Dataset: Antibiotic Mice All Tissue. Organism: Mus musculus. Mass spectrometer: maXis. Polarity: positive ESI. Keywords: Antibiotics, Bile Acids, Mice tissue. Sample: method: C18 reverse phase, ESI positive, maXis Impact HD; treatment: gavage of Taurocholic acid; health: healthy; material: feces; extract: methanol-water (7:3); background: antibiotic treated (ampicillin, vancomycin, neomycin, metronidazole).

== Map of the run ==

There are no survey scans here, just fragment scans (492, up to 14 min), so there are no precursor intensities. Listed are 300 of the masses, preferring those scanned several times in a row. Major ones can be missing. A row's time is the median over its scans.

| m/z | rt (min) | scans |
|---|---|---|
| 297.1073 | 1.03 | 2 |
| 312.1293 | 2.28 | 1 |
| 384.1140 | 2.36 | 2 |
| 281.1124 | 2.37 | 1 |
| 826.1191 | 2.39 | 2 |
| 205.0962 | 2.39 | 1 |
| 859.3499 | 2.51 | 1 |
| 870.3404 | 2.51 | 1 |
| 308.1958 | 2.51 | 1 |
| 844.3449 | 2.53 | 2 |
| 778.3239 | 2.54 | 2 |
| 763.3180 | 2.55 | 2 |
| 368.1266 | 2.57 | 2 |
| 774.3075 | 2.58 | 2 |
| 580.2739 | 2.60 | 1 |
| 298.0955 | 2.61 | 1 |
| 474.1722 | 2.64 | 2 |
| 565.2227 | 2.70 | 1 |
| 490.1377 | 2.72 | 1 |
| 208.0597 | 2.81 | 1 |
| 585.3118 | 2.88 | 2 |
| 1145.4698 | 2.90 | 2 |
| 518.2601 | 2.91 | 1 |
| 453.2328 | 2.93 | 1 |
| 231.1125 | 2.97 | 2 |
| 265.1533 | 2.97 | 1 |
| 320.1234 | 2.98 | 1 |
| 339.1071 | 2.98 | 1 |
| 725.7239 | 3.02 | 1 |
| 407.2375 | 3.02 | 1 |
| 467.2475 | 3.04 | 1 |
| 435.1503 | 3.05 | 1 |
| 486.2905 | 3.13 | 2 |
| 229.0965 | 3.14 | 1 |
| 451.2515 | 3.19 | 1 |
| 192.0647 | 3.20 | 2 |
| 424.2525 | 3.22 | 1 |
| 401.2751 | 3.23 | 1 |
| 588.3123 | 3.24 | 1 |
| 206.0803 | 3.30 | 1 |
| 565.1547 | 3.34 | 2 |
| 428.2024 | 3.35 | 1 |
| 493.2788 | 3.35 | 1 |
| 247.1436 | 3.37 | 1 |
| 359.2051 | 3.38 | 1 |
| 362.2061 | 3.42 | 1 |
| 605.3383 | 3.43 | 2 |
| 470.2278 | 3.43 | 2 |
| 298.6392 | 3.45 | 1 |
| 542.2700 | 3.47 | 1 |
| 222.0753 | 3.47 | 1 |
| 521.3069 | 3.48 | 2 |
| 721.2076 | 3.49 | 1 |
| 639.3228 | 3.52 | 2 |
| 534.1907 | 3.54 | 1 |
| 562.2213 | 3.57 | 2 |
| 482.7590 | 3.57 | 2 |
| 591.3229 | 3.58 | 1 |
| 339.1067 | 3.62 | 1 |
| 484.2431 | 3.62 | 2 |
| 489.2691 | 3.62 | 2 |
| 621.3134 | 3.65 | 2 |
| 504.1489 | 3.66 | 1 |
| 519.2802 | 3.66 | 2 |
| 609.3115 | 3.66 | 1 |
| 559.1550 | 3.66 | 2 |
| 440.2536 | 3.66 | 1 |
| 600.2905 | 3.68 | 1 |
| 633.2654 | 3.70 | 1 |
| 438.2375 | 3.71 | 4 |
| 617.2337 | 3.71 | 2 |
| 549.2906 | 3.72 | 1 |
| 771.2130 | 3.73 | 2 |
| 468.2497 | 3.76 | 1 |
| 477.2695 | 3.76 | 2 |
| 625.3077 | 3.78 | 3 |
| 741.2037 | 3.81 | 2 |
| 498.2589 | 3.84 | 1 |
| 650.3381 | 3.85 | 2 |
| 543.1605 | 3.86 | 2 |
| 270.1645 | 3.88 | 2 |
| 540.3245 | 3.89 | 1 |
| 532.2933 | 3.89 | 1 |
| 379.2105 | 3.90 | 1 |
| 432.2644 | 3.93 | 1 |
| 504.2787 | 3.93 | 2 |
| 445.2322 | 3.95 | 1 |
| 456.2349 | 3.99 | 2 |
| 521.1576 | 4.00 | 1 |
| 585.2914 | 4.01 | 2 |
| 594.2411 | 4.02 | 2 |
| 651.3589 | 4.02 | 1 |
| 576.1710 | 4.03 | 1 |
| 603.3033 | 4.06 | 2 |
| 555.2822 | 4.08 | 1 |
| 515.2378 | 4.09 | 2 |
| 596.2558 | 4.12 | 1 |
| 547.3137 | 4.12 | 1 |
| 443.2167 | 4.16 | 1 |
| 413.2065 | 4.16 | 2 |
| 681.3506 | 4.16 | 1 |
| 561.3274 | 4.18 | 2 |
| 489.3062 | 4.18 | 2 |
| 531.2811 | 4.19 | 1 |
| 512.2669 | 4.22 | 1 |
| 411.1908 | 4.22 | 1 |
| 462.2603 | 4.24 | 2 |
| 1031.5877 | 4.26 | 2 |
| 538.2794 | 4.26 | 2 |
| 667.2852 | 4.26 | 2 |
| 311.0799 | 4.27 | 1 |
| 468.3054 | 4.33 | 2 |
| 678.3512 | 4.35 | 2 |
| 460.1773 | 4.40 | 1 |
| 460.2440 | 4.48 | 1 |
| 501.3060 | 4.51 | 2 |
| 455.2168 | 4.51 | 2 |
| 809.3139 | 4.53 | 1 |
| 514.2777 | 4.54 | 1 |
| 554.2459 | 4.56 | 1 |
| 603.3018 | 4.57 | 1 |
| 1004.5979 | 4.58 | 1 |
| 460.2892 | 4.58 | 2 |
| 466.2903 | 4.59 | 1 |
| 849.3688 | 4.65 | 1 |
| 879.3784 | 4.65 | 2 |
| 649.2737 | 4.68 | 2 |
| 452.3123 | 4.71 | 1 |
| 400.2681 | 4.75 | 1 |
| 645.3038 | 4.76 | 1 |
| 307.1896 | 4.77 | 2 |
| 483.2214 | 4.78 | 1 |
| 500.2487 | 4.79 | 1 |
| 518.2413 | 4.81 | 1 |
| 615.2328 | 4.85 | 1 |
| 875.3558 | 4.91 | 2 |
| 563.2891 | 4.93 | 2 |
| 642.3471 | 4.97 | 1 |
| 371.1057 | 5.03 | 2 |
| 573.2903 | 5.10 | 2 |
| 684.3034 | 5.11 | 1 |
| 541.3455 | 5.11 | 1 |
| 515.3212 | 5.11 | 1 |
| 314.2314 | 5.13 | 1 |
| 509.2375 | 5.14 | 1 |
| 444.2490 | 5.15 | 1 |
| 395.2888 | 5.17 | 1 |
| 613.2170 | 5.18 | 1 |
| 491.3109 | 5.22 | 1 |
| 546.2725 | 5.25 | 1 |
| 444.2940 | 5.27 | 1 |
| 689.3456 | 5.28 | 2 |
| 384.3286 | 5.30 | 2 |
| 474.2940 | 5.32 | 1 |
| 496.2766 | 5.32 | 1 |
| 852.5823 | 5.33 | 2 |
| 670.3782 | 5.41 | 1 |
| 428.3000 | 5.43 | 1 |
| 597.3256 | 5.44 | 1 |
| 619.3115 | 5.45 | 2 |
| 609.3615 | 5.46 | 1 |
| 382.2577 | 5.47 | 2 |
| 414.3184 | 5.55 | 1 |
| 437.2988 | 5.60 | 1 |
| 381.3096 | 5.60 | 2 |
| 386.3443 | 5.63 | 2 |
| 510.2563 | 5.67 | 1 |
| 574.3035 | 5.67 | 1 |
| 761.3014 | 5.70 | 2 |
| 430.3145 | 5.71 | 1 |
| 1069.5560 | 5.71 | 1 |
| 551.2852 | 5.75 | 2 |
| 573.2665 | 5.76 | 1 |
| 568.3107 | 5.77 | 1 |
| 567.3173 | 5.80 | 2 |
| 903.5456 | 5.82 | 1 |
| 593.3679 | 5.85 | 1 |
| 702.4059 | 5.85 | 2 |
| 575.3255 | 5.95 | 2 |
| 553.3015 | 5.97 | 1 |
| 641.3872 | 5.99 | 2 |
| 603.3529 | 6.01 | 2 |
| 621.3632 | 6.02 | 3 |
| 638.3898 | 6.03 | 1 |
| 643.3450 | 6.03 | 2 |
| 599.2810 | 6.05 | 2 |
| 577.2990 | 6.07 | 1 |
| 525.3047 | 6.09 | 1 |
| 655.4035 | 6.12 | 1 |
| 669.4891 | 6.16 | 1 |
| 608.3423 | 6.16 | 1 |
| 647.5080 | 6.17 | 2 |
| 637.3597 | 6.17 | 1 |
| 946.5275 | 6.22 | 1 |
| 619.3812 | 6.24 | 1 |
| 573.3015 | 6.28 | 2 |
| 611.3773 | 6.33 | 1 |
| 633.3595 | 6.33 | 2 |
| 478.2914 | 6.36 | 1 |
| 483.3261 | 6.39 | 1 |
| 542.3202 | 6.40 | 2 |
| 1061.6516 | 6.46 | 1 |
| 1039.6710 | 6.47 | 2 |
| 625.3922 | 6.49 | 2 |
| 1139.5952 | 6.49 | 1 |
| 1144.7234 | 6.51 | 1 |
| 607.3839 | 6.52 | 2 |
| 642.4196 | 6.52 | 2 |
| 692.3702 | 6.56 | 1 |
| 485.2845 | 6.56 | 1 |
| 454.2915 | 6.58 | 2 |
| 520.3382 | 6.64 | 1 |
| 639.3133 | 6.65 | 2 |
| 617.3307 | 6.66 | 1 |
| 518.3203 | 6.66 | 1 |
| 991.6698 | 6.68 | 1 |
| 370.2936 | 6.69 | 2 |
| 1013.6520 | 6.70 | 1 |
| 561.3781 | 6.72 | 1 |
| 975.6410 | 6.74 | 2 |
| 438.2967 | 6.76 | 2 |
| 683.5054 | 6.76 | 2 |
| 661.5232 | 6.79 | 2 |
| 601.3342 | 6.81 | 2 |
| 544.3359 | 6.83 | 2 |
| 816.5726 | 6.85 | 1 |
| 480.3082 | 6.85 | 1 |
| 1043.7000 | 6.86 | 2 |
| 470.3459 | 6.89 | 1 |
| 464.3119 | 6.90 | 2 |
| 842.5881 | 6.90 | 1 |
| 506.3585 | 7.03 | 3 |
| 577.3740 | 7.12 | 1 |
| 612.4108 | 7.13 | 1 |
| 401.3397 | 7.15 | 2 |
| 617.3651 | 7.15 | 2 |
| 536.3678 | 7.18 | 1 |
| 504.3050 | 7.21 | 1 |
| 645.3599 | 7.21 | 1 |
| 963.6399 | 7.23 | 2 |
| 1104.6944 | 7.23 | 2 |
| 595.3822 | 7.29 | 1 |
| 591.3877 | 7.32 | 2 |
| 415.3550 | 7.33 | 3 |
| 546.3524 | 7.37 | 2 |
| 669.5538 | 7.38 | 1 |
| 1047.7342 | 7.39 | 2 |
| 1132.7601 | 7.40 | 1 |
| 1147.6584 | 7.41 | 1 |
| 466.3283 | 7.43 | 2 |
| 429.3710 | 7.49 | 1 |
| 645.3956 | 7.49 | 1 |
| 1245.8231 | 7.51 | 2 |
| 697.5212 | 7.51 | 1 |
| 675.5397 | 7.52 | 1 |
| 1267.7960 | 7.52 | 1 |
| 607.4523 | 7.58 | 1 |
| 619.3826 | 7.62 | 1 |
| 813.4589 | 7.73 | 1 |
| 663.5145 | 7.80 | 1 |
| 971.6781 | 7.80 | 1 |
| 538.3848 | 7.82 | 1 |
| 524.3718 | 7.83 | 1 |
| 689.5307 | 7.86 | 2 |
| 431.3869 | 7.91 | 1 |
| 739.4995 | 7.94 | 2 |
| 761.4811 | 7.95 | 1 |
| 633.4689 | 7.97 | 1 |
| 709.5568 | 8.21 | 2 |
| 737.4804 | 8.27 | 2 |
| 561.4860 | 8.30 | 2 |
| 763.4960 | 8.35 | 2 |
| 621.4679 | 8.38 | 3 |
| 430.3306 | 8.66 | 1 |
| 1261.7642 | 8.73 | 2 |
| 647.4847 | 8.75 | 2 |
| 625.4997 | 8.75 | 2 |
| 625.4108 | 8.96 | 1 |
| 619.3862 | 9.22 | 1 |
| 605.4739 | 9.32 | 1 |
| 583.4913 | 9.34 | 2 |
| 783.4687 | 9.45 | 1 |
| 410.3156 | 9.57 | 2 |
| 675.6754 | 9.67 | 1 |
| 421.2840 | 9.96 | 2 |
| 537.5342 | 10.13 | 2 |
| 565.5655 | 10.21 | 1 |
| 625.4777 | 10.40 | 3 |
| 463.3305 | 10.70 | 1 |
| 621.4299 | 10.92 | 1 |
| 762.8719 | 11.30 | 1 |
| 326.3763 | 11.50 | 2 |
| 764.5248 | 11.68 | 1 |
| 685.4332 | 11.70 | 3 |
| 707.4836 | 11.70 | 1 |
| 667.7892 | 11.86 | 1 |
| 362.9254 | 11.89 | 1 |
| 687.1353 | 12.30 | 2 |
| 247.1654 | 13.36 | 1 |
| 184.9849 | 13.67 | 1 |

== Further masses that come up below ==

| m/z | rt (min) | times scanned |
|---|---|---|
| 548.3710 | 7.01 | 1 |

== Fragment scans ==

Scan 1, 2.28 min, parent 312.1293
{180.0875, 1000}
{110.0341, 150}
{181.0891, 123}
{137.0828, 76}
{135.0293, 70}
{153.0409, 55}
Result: Level 2: N2,N2-Dimethylguanosine | C12H17N5O5 | [M+H]+ | CN(C)c1nc(=O)c2ncn(C3OC(CO)C(O)C3O)c2[nH]1.
Peaks: 180.0875 C7H10N5O+ (*n1cnc2c(=O)nc(N(C)C)[nH]c21); 137.0828 C6H9N4+ loss of C6H9NO5; 110.0341 C4H4N3O+

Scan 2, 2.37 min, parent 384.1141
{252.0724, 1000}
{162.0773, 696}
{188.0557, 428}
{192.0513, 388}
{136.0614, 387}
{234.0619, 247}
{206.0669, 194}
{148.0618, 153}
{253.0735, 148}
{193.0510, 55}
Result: Neutral formula C14H17N5O8 ([M+H]+); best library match S-N6-succinyladenosine, SMILES N(c1ncnc2c1ncn2C1OC(CO)C(O)C1O)C(CC(=O)O)C(=O)O.
Peaks: 252.0724 C9H10N5O4+ (*n1cnc2c(NC(CC(=O)O)C(=O)O)ncnc21); 192.0513 C7H6N5O2+ loss of C7H12O6; 162.0773 C7H8N5+; 148.0618 C6H6N5+; 136.0614 C5H6N5+ protonated adenine

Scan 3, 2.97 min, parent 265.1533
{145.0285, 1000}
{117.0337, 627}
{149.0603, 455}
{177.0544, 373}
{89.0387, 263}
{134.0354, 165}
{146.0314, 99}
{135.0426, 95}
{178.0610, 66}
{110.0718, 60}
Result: [M+H]+ of Feruloylputrescine (C14H20N2O3); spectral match. COc1cc(C=CC(=O)NCCCCN)ccc1O.
Peaks: 177.0544 C10H9O3+ feruloyl acylium; 149.0603 C9H9O2+ (*C=Cc1ccc(O)c(OC)c1); 145.0285 C9H5O2+; 134.0354 C8H6O2+•; 117.0337 C8H5O+ loss of C6H16N2O2; 89.0387 C7H5+ loss of C7H16N2O3

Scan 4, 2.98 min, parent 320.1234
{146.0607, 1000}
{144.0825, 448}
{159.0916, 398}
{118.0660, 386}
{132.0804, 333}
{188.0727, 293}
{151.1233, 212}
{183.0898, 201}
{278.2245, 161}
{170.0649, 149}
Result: Tentatively O=C(CCC(=O)NC(Cc1c[nH]c2ccccc12)C(=O)O)NO or a related isomer (C15H17N3O5, [M+H]+).
Peaks: 183.0898 C9H13NO3+•; 159.0916 C10H11N2+ loss of C5H7NO5; 151.1233 C9H15N2+ loss of C6H3NO5; 146.0607 C9H8NO+ loss of C6H10N2O4; 132.0804 C9H10N+ loss of C6H8N2O5

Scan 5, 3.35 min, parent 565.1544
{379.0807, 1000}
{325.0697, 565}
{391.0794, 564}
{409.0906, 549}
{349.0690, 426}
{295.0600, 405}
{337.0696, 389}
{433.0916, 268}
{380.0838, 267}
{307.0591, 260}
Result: Putatively Isoschaftoside (C26H28O14, [M+H]+): C1(O)C(CO)OC(c2c(O)c(C3OCC(O)C(O)C3O)c(O)c3c(=O)cc(-c4ccc(O)cc4)oc23)C(O)C1O.
Peaks: 433.0916 C24H17O8+; 337.0696 C19H13O6+; 325.0697 C18H13O6+; 307.0591 C18H11O5+; 295.0600 C17H11O5+

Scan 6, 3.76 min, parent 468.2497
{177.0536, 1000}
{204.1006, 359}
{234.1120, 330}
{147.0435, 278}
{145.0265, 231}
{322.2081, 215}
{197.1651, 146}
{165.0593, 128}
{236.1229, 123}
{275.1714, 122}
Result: Tentatively COc1cc(C=CC(=O)NCCCCNCCCNC(=O)C=Cc2ccc(O)cc2)ccc1O or a related isomer (C26H33N3O5, [M+H]+).
Chance of each structure for C26H33N3O5 [M+H]+: COc1cc(C=CC(=O)NCCCNCCCCNC(=O)C=Cc2ccc(O)cc2)ccc1O: 10%; COc1cc(C=CC(=O)NCCCCNCCCNC(=O)C=Cc2ccc(O)cc2)ccc1O: 10%; COc1cc(C=CC(=O)N(CCCN)CCCCNC(=O)C=Cc2ccc(O)cc2)ccc1O: 4%; not listed: 76%
Peaks: 236.1229 C8H18N3O5+; 234.1120 C13H16NO3+; 204.1006 C12H14NO2+; 197.1651 C11H21N2O+; 177.0536 C10H9O3+; 147.0435 C9H7O2+

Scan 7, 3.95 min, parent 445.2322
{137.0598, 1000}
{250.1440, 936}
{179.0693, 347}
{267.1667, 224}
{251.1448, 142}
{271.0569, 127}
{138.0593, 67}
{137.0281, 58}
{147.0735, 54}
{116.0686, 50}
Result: [M+H]+ of C24H32N2O6; best candidate, uncertain: JBIR-94, COc1cc(CCC(=O)NCCCCNC(=O)CCc2ccc(O)c(OC)c2)ccc1O.
Chance of each structure for C24H32N2O6 [M+H]+: JBIR-94, COc1cc(CCC(=O)NCCCCNC(=O)CCc2ccc(O)c(OC)c2)ccc1O: 57%; COc1ccc(CCC(=O)NCCCCNC(=O)CCc2ccc(OC)c(O)c2)cc1O (in silico): 3%; not listed: 40%
Peaks: 250.1440 C14H20NO3+ loss of C10H13NO3; 179.0693 C10H11O3+; 137.0598 C8H9O2+

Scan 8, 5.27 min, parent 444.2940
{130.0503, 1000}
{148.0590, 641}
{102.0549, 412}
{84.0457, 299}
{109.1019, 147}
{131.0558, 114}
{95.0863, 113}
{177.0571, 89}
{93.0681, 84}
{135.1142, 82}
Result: Tentatively 2-(17-carboxyheptadecanoylamino)pentanedioic acid, O=C(O)CCCCCCCCCCCCCCCCC(=O)NC(CCC(=O)O)C(=O)O or a related isomer (C23H41NO7, [M+H]+).
Chance of each structure for C23H41NO7 [M+H]+: 2-(17-carboxyheptadecanoylamino)pentanedioic acid, O=C(O)CCCCCCCCCCCCCCCCC(=O)NC(CCC(=O)O)C(=O)O: 17%; O=C(O)CCC(NC(=O)CCCCCCCC1OC1CCCCCCCCO)C(=O)O (in silico): 5%; CCCCCCC(O)CC1OC1CCCCCCCC(=O)NC(CCC(=O)O)C(=O)O (in silico): 4%; not listed: 74%
Peaks: 130.0503 C5H8NO3+; 109.1019 C8H13+; 102.0549 C4H8NO2+; 95.0863 C7H11+

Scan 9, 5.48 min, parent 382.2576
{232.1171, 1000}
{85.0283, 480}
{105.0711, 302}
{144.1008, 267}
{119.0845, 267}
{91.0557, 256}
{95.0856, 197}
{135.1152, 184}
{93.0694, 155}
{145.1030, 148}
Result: Level 3: CAR 14:3;O | C21H35NO5 | [M+H]+.
Peaks: 232.1171 C10H18NO5+ loss of C11H18; 144.1008 C7H14NO2+; 119.0845 C9H11+; 95.0856 C7H11+; 93.0694 C7H9+; 85.0283 C4H5O2+

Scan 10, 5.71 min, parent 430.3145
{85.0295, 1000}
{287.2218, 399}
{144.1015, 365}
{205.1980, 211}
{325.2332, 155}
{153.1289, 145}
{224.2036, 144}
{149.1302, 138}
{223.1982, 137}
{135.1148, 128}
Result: Lipid: CAR 16:1;O2 (C23H43NO6, [M+H]+).
Peaks: 287.2218 C16H31O4+ loss of C7H13NO2; 144.1015 C7H14NO2+

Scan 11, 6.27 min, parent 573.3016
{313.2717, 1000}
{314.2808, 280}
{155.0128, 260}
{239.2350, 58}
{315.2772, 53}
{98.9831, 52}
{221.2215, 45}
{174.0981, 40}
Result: A weak lead: LPI 16:0, C25H49O12P, [M+H]+. This scan alone may not settle the call.
Peaks: 313.2717 C19H37O3+

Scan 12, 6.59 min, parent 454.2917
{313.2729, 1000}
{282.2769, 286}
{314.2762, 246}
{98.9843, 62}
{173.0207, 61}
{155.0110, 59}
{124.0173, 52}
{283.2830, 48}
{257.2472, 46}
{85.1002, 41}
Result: [M+H]+ of LPE 16:0, C21H44NO7P (rule-based lipid annotation).
Peaks: 313.2729 C19H37O3+ loss of C2H8NO4P; 257.2472 C16H33O2+ loss of C5H12NO5P; 173.0207 C3H10O6P+; 155.0110 C3H8O5P+; 98.9843 H4O4P+; 85.1002 C6H13+

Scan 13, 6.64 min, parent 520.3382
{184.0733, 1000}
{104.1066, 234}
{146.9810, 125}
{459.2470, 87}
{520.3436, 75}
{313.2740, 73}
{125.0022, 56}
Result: A weak lead: LPC 18:2, C26H50NO7P, [M+H]+.
Peaks: 520.3436 C26H51NO7P+ precursor; 313.2740 C19H37O3+; 184.0733 C5H15NO4P+; 104.1066 C5H14NO+

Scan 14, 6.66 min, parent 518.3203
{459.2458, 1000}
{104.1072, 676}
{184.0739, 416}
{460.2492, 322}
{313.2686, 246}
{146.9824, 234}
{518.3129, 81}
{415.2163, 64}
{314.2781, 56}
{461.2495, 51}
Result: Tentative: LPC 16:0 (C24H50NO7P, [M+Na]+). Branching and the place of the chain on the backbone are not determined.
Peaks: 459.2458 C21H41NaO7P+ loss of C3H9N; 146.9824 C2H5NaO4P+; 104.1072 C5H14NO+

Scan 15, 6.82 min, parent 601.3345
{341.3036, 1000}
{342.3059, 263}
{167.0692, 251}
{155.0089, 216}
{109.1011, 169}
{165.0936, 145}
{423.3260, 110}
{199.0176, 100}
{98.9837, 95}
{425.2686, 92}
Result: Probably LPI 18:0, C27H53O12P, as [M+H]+.
Peaks: 341.3036 C21H41O3+; 167.0692 C9H11O3+; 109.1011 C8H13+; 98.9837 H4O4P+

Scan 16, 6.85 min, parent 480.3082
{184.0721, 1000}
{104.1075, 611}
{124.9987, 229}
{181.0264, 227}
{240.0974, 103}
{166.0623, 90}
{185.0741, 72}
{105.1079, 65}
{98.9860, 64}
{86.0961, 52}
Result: lysophosphatidylcholine; LPC 15:1; C23H46NO7P; [M+H]+.
Peaks: 181.0264 C5H10O5P+; 166.0623 C5H13NO3P+; 124.9987 C2H6O4P+; 104.1075 C5H14NO+; 86.0961 C5H12N+

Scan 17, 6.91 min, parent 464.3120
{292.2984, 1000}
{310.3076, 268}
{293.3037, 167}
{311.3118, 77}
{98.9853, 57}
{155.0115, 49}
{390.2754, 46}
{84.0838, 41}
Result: [M+H]+ of LPE O-18:2, C23H46NO6P; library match, given at the level the spectrum supports.
Peaks: 390.2754 C20H41NO4P+ loss of C3H6O2; 292.2984 C20H38N+ loss of C3H9O6P

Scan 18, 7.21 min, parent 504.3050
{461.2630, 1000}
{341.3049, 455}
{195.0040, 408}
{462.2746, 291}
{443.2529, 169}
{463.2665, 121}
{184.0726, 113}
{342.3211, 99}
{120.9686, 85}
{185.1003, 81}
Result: [M+Na]+ of C23H48NO7P. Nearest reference: LPE 18:0; the fit is partial. Branching and the place of the chain on the backbone are not determined.
Peaks: 461.2630 C21H43NaO7P+ loss of C2H5N; 443.2529 C21H41NaO6P+ loss of C2H7NO; 341.3049 C21H41O3+ loss of C2H7NNaO4P; 120.9686 C2H2O4P+

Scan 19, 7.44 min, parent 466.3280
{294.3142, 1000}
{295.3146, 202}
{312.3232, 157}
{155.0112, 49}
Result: Lipid LPE O-18:1 (C23H48NO6P, [M+H]+), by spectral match. The chain is known only by its carbons and double bonds.
Peaks: 294.3142 C20H40N+ loss of C3H9O6P; 155.0112 C3H8O5P+

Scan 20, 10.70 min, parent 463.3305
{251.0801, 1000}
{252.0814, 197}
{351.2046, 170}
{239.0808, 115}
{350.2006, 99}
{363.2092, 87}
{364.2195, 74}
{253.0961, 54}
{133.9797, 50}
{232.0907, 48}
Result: Tentatively 1,4-bis(octylamino)anthracene-9,10-dione, CCCCCCCCNc1ccc(NCCCCCCCC)c2c1C(=O)c1ccccc1C2=O or a related isomer (C30H42N2O2, [M+H]+).
Chance of each structure for C30H42N2O2 [M+H]+: 1,4-bis(octylamino)anthracene-9,10-dione, CCCCCCCCNc1ccc(NCCCCCCCC)c2c1C(=O)c1ccccc1C2=O: 26%; 1,4-bis(2-ethylhexylamino)anthracene-9,10-dione, CCCCC(CC)CNc1ccc(NCC(CC)CCCC)c2c1C(=O)c1ccccc1C2=O: 26%; not listed: 48%
Peaks: 351.2046 C22H27N2O2+ loss of C8H16; 253.0961 C15H13N2O2+; 251.0801 C15H11N2O2+; 239.0808 C14H11N2O2+

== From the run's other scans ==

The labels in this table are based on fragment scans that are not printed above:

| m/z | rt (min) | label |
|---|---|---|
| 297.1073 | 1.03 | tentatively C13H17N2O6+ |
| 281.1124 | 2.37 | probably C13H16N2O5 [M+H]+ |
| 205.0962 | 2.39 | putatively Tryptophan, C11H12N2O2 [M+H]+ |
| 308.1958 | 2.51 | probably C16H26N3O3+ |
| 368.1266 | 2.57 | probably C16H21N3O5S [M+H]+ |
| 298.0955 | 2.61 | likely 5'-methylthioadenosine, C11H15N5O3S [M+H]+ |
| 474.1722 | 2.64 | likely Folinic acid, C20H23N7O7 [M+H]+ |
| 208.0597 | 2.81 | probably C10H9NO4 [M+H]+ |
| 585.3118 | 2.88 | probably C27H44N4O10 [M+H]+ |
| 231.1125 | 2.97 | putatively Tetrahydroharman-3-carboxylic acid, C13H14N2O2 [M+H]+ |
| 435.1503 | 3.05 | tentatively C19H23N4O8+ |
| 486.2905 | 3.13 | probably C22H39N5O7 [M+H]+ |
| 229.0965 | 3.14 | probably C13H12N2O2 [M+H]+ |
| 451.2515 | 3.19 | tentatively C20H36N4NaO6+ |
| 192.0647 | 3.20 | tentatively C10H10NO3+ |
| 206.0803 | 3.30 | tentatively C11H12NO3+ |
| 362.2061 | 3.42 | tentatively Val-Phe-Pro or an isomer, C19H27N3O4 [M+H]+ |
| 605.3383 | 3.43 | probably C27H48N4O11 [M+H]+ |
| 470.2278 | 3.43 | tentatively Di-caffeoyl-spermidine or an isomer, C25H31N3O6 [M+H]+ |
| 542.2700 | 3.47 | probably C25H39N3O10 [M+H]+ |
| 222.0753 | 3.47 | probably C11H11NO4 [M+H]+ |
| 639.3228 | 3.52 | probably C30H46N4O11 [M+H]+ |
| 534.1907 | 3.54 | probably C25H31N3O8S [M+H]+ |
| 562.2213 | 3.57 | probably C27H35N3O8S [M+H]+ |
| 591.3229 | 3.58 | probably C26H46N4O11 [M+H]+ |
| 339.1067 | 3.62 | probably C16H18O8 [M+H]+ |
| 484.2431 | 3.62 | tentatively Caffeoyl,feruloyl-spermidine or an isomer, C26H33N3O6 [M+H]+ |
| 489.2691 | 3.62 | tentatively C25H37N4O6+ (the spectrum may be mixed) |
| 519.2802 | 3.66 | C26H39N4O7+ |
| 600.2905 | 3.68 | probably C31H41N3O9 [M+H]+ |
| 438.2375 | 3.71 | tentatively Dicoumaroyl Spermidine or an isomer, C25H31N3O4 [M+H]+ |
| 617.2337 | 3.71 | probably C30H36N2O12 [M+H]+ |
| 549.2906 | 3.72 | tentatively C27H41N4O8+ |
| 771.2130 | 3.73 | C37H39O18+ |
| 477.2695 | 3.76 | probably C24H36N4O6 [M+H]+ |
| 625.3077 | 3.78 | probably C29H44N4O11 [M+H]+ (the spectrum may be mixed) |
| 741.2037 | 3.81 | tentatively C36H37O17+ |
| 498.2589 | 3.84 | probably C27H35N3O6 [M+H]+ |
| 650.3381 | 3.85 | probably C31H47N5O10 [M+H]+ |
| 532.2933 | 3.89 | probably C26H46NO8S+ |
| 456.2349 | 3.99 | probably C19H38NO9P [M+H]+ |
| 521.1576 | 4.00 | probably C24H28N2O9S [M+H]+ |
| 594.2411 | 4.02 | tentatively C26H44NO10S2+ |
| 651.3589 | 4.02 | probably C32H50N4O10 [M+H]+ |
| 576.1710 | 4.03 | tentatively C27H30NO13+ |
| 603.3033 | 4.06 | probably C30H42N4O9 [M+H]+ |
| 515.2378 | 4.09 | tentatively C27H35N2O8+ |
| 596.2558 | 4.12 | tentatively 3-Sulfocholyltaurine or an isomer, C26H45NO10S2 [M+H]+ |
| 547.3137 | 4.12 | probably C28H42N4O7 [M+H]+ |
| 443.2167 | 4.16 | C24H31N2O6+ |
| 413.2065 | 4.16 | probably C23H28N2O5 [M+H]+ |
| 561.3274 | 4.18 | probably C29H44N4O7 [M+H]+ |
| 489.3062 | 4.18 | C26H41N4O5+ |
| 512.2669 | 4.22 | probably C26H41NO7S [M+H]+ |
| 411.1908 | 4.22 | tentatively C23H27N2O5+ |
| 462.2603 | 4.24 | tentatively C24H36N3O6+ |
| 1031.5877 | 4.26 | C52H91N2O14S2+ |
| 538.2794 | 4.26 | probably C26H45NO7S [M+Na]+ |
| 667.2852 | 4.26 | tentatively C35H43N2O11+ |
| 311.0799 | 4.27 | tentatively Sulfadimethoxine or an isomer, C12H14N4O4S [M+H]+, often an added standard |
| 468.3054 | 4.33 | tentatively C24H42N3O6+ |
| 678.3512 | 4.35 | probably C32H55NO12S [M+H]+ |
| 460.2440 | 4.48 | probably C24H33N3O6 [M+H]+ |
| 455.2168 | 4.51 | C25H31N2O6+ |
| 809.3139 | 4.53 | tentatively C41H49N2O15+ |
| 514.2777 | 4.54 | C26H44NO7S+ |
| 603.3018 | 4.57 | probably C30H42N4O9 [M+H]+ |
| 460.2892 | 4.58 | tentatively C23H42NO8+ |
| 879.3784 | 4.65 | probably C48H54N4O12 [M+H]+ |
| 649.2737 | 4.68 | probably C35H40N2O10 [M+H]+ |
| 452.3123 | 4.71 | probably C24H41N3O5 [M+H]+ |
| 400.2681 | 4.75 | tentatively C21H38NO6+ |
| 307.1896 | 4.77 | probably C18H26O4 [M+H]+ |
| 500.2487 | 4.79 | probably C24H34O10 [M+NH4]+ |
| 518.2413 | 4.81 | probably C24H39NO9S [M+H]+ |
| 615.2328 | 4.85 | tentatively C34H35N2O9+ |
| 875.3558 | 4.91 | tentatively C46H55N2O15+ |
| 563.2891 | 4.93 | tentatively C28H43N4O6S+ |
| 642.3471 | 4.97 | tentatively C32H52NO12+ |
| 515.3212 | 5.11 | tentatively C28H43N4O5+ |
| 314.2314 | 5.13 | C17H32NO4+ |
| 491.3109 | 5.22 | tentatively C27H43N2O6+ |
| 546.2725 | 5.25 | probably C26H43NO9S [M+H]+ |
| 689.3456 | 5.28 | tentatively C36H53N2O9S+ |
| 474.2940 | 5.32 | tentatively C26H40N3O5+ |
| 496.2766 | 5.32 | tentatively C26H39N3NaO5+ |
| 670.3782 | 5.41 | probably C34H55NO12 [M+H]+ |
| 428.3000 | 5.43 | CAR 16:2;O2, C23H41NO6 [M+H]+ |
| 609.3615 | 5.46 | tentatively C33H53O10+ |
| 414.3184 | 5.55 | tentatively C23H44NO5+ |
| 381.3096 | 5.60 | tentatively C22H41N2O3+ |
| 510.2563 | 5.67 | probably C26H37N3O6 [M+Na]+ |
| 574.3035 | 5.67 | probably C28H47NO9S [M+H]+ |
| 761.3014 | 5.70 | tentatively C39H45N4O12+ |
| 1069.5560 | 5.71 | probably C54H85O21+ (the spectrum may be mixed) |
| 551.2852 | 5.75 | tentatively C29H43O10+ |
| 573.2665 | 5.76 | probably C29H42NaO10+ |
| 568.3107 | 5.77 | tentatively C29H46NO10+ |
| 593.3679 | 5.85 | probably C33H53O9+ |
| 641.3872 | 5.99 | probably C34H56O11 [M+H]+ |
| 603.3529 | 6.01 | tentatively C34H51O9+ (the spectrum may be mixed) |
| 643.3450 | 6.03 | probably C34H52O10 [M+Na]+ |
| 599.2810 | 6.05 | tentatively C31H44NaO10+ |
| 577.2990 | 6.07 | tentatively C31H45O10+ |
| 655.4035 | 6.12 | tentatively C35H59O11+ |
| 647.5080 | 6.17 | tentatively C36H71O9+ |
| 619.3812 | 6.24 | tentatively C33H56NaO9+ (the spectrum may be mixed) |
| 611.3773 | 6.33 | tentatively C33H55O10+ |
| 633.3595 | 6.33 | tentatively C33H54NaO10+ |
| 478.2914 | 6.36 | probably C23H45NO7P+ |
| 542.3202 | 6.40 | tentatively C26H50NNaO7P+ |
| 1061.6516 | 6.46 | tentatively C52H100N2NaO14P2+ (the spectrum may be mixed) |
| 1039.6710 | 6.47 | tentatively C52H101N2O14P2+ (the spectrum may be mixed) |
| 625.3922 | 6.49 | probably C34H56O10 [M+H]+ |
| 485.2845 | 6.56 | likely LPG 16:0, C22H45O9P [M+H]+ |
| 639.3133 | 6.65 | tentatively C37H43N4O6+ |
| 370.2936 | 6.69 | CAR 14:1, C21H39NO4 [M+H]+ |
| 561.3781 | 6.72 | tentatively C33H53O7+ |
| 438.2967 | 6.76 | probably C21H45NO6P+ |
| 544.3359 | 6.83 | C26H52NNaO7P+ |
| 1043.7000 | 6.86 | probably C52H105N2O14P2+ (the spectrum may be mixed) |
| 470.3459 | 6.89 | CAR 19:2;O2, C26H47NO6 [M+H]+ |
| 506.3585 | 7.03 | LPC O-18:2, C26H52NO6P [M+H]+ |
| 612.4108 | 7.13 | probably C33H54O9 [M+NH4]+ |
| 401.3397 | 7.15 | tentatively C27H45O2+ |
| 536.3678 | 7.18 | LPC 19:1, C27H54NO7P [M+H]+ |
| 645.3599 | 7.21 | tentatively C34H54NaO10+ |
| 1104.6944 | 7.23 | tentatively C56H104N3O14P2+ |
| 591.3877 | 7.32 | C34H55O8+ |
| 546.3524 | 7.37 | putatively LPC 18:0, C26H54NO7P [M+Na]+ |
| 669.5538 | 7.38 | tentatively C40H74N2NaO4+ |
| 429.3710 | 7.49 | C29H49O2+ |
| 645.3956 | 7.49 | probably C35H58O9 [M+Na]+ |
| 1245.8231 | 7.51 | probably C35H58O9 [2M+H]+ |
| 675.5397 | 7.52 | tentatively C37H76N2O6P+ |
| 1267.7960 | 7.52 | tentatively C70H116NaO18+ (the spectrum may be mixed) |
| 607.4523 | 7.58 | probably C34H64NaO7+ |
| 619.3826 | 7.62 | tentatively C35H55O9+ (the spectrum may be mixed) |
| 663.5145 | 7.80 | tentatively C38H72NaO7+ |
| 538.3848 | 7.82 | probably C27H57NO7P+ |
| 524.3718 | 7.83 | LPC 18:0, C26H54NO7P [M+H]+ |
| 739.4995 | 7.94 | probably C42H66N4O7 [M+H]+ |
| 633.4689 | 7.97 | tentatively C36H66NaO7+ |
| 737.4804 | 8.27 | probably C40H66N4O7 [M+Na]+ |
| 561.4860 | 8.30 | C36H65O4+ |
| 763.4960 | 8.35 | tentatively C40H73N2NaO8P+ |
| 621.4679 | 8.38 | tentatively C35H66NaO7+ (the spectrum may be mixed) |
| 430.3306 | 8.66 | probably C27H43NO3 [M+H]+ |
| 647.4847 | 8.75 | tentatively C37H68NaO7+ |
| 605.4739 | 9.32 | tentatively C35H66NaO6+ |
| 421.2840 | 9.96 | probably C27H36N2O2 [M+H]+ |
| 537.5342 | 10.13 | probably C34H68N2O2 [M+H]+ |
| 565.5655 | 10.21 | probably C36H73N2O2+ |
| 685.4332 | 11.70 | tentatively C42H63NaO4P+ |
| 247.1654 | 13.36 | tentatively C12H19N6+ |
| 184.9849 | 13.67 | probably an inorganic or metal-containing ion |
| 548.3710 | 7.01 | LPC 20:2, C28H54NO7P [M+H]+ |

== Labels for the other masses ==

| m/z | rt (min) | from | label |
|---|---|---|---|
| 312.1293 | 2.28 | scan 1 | putatively N2,N2-Dimethylguanosine, C12H17N5O5 [M+H]+ |
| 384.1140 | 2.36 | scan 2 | putatively S-N6-succinyladenosine, C14H17N5O8 [M+H]+ |
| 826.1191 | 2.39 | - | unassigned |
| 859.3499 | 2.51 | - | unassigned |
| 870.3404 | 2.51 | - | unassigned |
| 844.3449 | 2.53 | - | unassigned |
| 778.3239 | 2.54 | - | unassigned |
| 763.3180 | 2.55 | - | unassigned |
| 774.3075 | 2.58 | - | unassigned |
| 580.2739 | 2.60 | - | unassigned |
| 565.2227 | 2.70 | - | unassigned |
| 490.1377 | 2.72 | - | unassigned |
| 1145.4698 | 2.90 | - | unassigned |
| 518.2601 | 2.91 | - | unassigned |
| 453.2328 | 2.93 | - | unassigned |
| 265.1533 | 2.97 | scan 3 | putatively Feruloylputrescine, C14H20N2O3 [M+H]+ |
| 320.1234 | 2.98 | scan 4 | tentatively O=C(CCC(=O)NC(Cc1c[nH]c2ccccc12)C(=O)O)NO or an isomer, C15H17N3O5 [M+H]+ |
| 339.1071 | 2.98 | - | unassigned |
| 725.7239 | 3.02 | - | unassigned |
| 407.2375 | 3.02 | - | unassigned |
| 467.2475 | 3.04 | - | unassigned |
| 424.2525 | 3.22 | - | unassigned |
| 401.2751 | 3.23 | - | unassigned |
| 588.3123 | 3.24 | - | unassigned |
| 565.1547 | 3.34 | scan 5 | putatively Isoschaftoside, C26H28O14 [M+H]+ |
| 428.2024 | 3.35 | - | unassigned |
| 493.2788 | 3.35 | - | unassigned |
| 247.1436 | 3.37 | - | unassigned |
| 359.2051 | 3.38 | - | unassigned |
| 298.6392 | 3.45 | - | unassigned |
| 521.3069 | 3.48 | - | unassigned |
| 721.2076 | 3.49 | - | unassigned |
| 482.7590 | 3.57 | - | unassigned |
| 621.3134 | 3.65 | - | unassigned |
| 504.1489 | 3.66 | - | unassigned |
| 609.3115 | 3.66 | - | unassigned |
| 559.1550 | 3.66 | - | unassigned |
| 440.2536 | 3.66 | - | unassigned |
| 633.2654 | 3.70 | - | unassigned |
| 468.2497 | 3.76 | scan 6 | tentatively COc1cc(C=CC(=O)NCCCCNCCCNC(=O)C=Cc2ccc(O)cc2)ccc1O or an isomer, C26H33N3O5 [M+H]+ |
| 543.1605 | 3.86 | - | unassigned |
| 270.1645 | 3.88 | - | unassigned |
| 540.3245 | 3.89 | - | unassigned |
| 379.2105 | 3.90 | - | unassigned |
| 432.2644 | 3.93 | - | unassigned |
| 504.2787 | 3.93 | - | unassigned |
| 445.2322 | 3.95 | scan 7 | tentatively JBIR-94, C24H32N2O6 [M+H]+ |
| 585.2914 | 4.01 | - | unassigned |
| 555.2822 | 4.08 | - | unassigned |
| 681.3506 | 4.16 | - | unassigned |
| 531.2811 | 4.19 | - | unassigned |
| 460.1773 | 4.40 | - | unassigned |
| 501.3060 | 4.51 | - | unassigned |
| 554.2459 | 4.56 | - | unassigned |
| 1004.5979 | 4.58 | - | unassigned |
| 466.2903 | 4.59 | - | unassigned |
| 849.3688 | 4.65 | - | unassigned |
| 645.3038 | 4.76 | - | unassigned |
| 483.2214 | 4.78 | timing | probably [M+H]+ of the molecule that gives 500.2487 (C24H34O10) |
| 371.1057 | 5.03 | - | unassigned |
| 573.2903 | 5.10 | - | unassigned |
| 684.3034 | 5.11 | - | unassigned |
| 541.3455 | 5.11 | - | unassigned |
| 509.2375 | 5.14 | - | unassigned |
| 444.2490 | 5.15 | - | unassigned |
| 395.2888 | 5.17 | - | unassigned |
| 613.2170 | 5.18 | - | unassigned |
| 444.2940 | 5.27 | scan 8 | tentatively 2-(17-carboxyheptadecanoylamino)pentanedioic acid or an isomer, C23H41NO7 [M+H]+ |
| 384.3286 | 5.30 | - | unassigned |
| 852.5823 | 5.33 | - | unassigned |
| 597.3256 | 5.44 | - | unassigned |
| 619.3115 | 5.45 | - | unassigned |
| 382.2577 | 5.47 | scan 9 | CAR 14:3;O, C21H35NO5 [M+H]+ |
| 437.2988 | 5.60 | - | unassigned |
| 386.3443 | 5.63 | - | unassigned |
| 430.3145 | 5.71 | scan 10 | CAR 16:1;O2, C23H43NO6 [M+H]+ |
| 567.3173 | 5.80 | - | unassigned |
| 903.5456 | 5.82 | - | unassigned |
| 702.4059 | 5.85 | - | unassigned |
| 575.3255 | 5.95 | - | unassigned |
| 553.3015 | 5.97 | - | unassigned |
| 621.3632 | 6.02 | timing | probably [M+H]+ of the molecule that gives 643.3450 (C34H52O10) |
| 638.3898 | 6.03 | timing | probably [M+NH4]+ of the molecule that gives 643.3450 (C34H52O10) |
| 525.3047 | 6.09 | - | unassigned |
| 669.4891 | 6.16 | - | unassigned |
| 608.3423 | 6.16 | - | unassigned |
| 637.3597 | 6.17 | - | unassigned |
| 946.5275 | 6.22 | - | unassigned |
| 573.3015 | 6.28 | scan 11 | tentatively LPI 16:0, C25H49O12P [M+H]+ |
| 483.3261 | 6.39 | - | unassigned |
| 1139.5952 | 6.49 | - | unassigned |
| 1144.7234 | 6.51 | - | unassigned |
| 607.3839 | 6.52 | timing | probably [M+H-H2O]+ of the molecule that gives 625.3922 (C34H56O10) |
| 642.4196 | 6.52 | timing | probably [M+NH4]+ of the molecule that gives 625.3922 (C34H56O10) |
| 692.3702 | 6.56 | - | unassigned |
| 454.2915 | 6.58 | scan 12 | LPE 16:0, C21H44NO7P [M+H]+ |
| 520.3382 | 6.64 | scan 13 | tentatively LPC 18:2, C26H50NO7P [M+H]+ |
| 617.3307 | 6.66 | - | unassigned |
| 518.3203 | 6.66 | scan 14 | tentatively LPC 16:0 or an isomer, C24H50NO7P [M+Na]+ |
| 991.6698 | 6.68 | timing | probably [2M+H]+ of the molecule that gives 518.3203 (tentatively LPC 16:0 or an isomer) |
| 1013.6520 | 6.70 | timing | probably [2M+Na]+ of the molecule that gives 518.3203 (tentatively LPC 16:0 or an isomer) |
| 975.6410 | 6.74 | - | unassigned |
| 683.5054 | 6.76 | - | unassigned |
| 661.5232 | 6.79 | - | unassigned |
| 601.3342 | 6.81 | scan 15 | likely LPI 18:0, C27H53O12P [M+H]+ |
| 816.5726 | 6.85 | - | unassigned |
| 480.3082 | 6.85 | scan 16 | LPC 15:1, C23H46NO7P [M+H]+ |
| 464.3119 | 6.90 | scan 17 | putatively LPE O-18:2, C23H46NO6P [M+H]+ |
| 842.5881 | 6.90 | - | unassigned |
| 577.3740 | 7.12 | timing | probably [M+H-H2O]+ of the molecule that gives 612.4108 (C33H54O9) |
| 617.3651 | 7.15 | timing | probably [M+Na]+ of the molecule that gives 612.4108 (C33H54O9) |
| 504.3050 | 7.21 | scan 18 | tentatively LPE 18:0 or an isomer, C23H48NO7P [M+Na]+ |
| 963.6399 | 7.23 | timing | probably [2M+H]+ of the molecule that gives 504.3050 (tentatively LPE 18:0 or an isomer) |
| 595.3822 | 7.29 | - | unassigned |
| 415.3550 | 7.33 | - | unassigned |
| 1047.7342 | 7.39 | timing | probably [2M+H]+ of the molecule that gives 546.3524 (putatively LPC 18:0) |
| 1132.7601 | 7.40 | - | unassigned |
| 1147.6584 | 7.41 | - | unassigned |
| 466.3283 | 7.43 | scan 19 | putatively LPE O-18:1, C23H48NO6P [M+H]+ |
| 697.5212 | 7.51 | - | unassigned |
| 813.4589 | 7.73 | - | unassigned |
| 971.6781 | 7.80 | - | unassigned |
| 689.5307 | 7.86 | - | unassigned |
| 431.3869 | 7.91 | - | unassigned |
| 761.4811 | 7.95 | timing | probably [M+Na]+ of the molecule that gives 739.4995 (C42H66N4O7) |
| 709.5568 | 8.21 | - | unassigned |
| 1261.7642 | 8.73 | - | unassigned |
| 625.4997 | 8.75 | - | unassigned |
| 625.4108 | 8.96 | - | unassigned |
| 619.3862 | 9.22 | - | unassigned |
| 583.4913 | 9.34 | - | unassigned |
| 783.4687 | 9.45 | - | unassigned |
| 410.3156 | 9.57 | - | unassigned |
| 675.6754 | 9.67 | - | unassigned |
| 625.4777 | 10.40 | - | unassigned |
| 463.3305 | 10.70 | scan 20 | tentatively 1,4-bis(octylamino)anthracene-9,10-dione or an isomer, C30H42N2O2 [M+H]+, usually a lab contaminant |
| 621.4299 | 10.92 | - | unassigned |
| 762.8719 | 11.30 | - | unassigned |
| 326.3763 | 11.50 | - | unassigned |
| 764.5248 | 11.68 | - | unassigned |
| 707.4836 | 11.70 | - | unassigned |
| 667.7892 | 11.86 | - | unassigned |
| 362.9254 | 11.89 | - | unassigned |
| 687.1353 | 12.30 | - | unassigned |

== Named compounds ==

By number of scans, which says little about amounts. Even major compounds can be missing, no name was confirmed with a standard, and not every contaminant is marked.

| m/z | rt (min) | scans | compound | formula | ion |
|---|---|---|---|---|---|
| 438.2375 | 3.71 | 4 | tentatively Dicoumaroyl Spermidine or an isomer | C25H31N3O4 | [M+H]+ |
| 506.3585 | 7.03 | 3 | LPC O-18:2 | C26H52NO6P | [M+H]+ |
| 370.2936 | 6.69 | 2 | CAR 14:1 | C21H39NO4 | [M+H]+ |
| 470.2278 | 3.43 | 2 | tentatively Di-caffeoyl-spermidine or an isomer | C25H31N3O6 | [M+H]+ |
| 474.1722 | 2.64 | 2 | likely Folinic acid | C20H23N7O7 | [M+H]+ |
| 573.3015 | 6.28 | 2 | tentatively LPI 16:0 | C25H49O12P | [M+H]+ |
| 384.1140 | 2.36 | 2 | putatively S-N6-succinyladenosine | C14H17N5O8 | [M+H]+ |
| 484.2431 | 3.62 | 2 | tentatively Caffeoyl,feruloyl-spermidine or an isomer | C26H33N3O6 | [M+H]+ |
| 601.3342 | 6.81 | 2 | likely LPI 18:0 | C27H53O12P | [M+H]+ |
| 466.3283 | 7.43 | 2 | putatively LPE O-18:1 | C23H48NO6P | [M+H]+ |
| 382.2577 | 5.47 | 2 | CAR 14:3;O | C21H35NO5 | [M+H]+ |
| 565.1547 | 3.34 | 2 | putatively Isoschaftoside | C26H28O14 | [M+H]+ |
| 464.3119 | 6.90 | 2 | putatively LPE O-18:2 | C23H46NO6P | [M+H]+ |
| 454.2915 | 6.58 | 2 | LPE 16:0 | C21H44NO7P | [M+H]+ |
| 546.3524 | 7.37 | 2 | putatively LPC 18:0 | C26H54NO7P | [M+Na]+ |
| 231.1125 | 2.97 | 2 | putatively Tetrahydroharman-3-carboxylic acid | C13H14N2O2 | [M+H]+ |
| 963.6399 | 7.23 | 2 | tentatively LPE 18:0 or an isomer | C23H48NO7P | probably [2M+H]+ |
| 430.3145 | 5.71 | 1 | CAR 16:1;O2 | C23H43NO6 | [M+H]+ |
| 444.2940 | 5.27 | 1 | tentatively 2-(17-carboxyheptadecanoylamino)pentanedioic acid or an isomer | C23H41NO7 | [M+H]+ |
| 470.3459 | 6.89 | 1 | CAR 19:2;O2 | C26H47NO6 | [M+H]+ |
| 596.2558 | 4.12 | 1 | tentatively 3-Sulfocholyltaurine or an isomer | C26H45NO10S2 | [M+H]+ |
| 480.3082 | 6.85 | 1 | LPC 15:1 | C23H46NO7P | [M+H]+ |
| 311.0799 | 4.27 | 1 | tentatively Sulfadimethoxine or an isomer, often an added standard | C12H14N4O4S | [M+H]+ |
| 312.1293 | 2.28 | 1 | putatively N2,N2-Dimethylguanosine | C12H17N5O5 | [M+H]+ |
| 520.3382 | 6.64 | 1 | tentatively LPC 18:2 | C26H50NO7P | [M+H]+ |
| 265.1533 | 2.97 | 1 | putatively Feruloylputrescine | C14H20N2O3 | [M+H]+ |
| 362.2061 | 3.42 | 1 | tentatively Val-Phe-Pro or an isomer | C19H27N3O4 | [M+H]+ |
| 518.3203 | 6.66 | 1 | tentatively LPC 16:0 or an isomer | C24H50NO7P | [M+Na]+ |
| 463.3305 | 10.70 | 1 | tentatively 1,4-bis(octylamino)anthracene-9,10-dione or an isomer, usually a lab contaminant | C30H42N2O2 | [M+H]+ |
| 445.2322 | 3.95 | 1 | tentatively JBIR-94 | C24H32N2O6 | [M+H]+ |
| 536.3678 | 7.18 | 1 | LPC 19:1 | C27H54NO7P | [M+H]+ |
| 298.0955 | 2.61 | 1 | likely 5'-methylthioadenosine | C11H15N5O3S | [M+H]+ |
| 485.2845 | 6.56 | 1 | likely LPG 16:0 | C22H45O9P | [M+H]+ |
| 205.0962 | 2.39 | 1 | putatively Tryptophan | C11H12N2O2 | [M+H]+ |
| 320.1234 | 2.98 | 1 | tentatively O=C(CCC(=O)NC(Cc1c[nH]c2ccccc12)C(=O)O)NO or an isomer | C15H17N3O5 | [M+H]+ |
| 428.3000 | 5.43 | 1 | CAR 16:2;O2 | C23H41NO6 | [M+H]+ |
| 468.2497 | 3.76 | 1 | tentatively COc1cc(C=CC(=O)NCCCCNCCCNC(=O)C=Cc2ccc(O)cc2)ccc1O or an isomer | C26H33N3O5 | [M+H]+ |
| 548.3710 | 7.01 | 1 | LPC 20:2 | C28H54NO7P | [M+H]+ |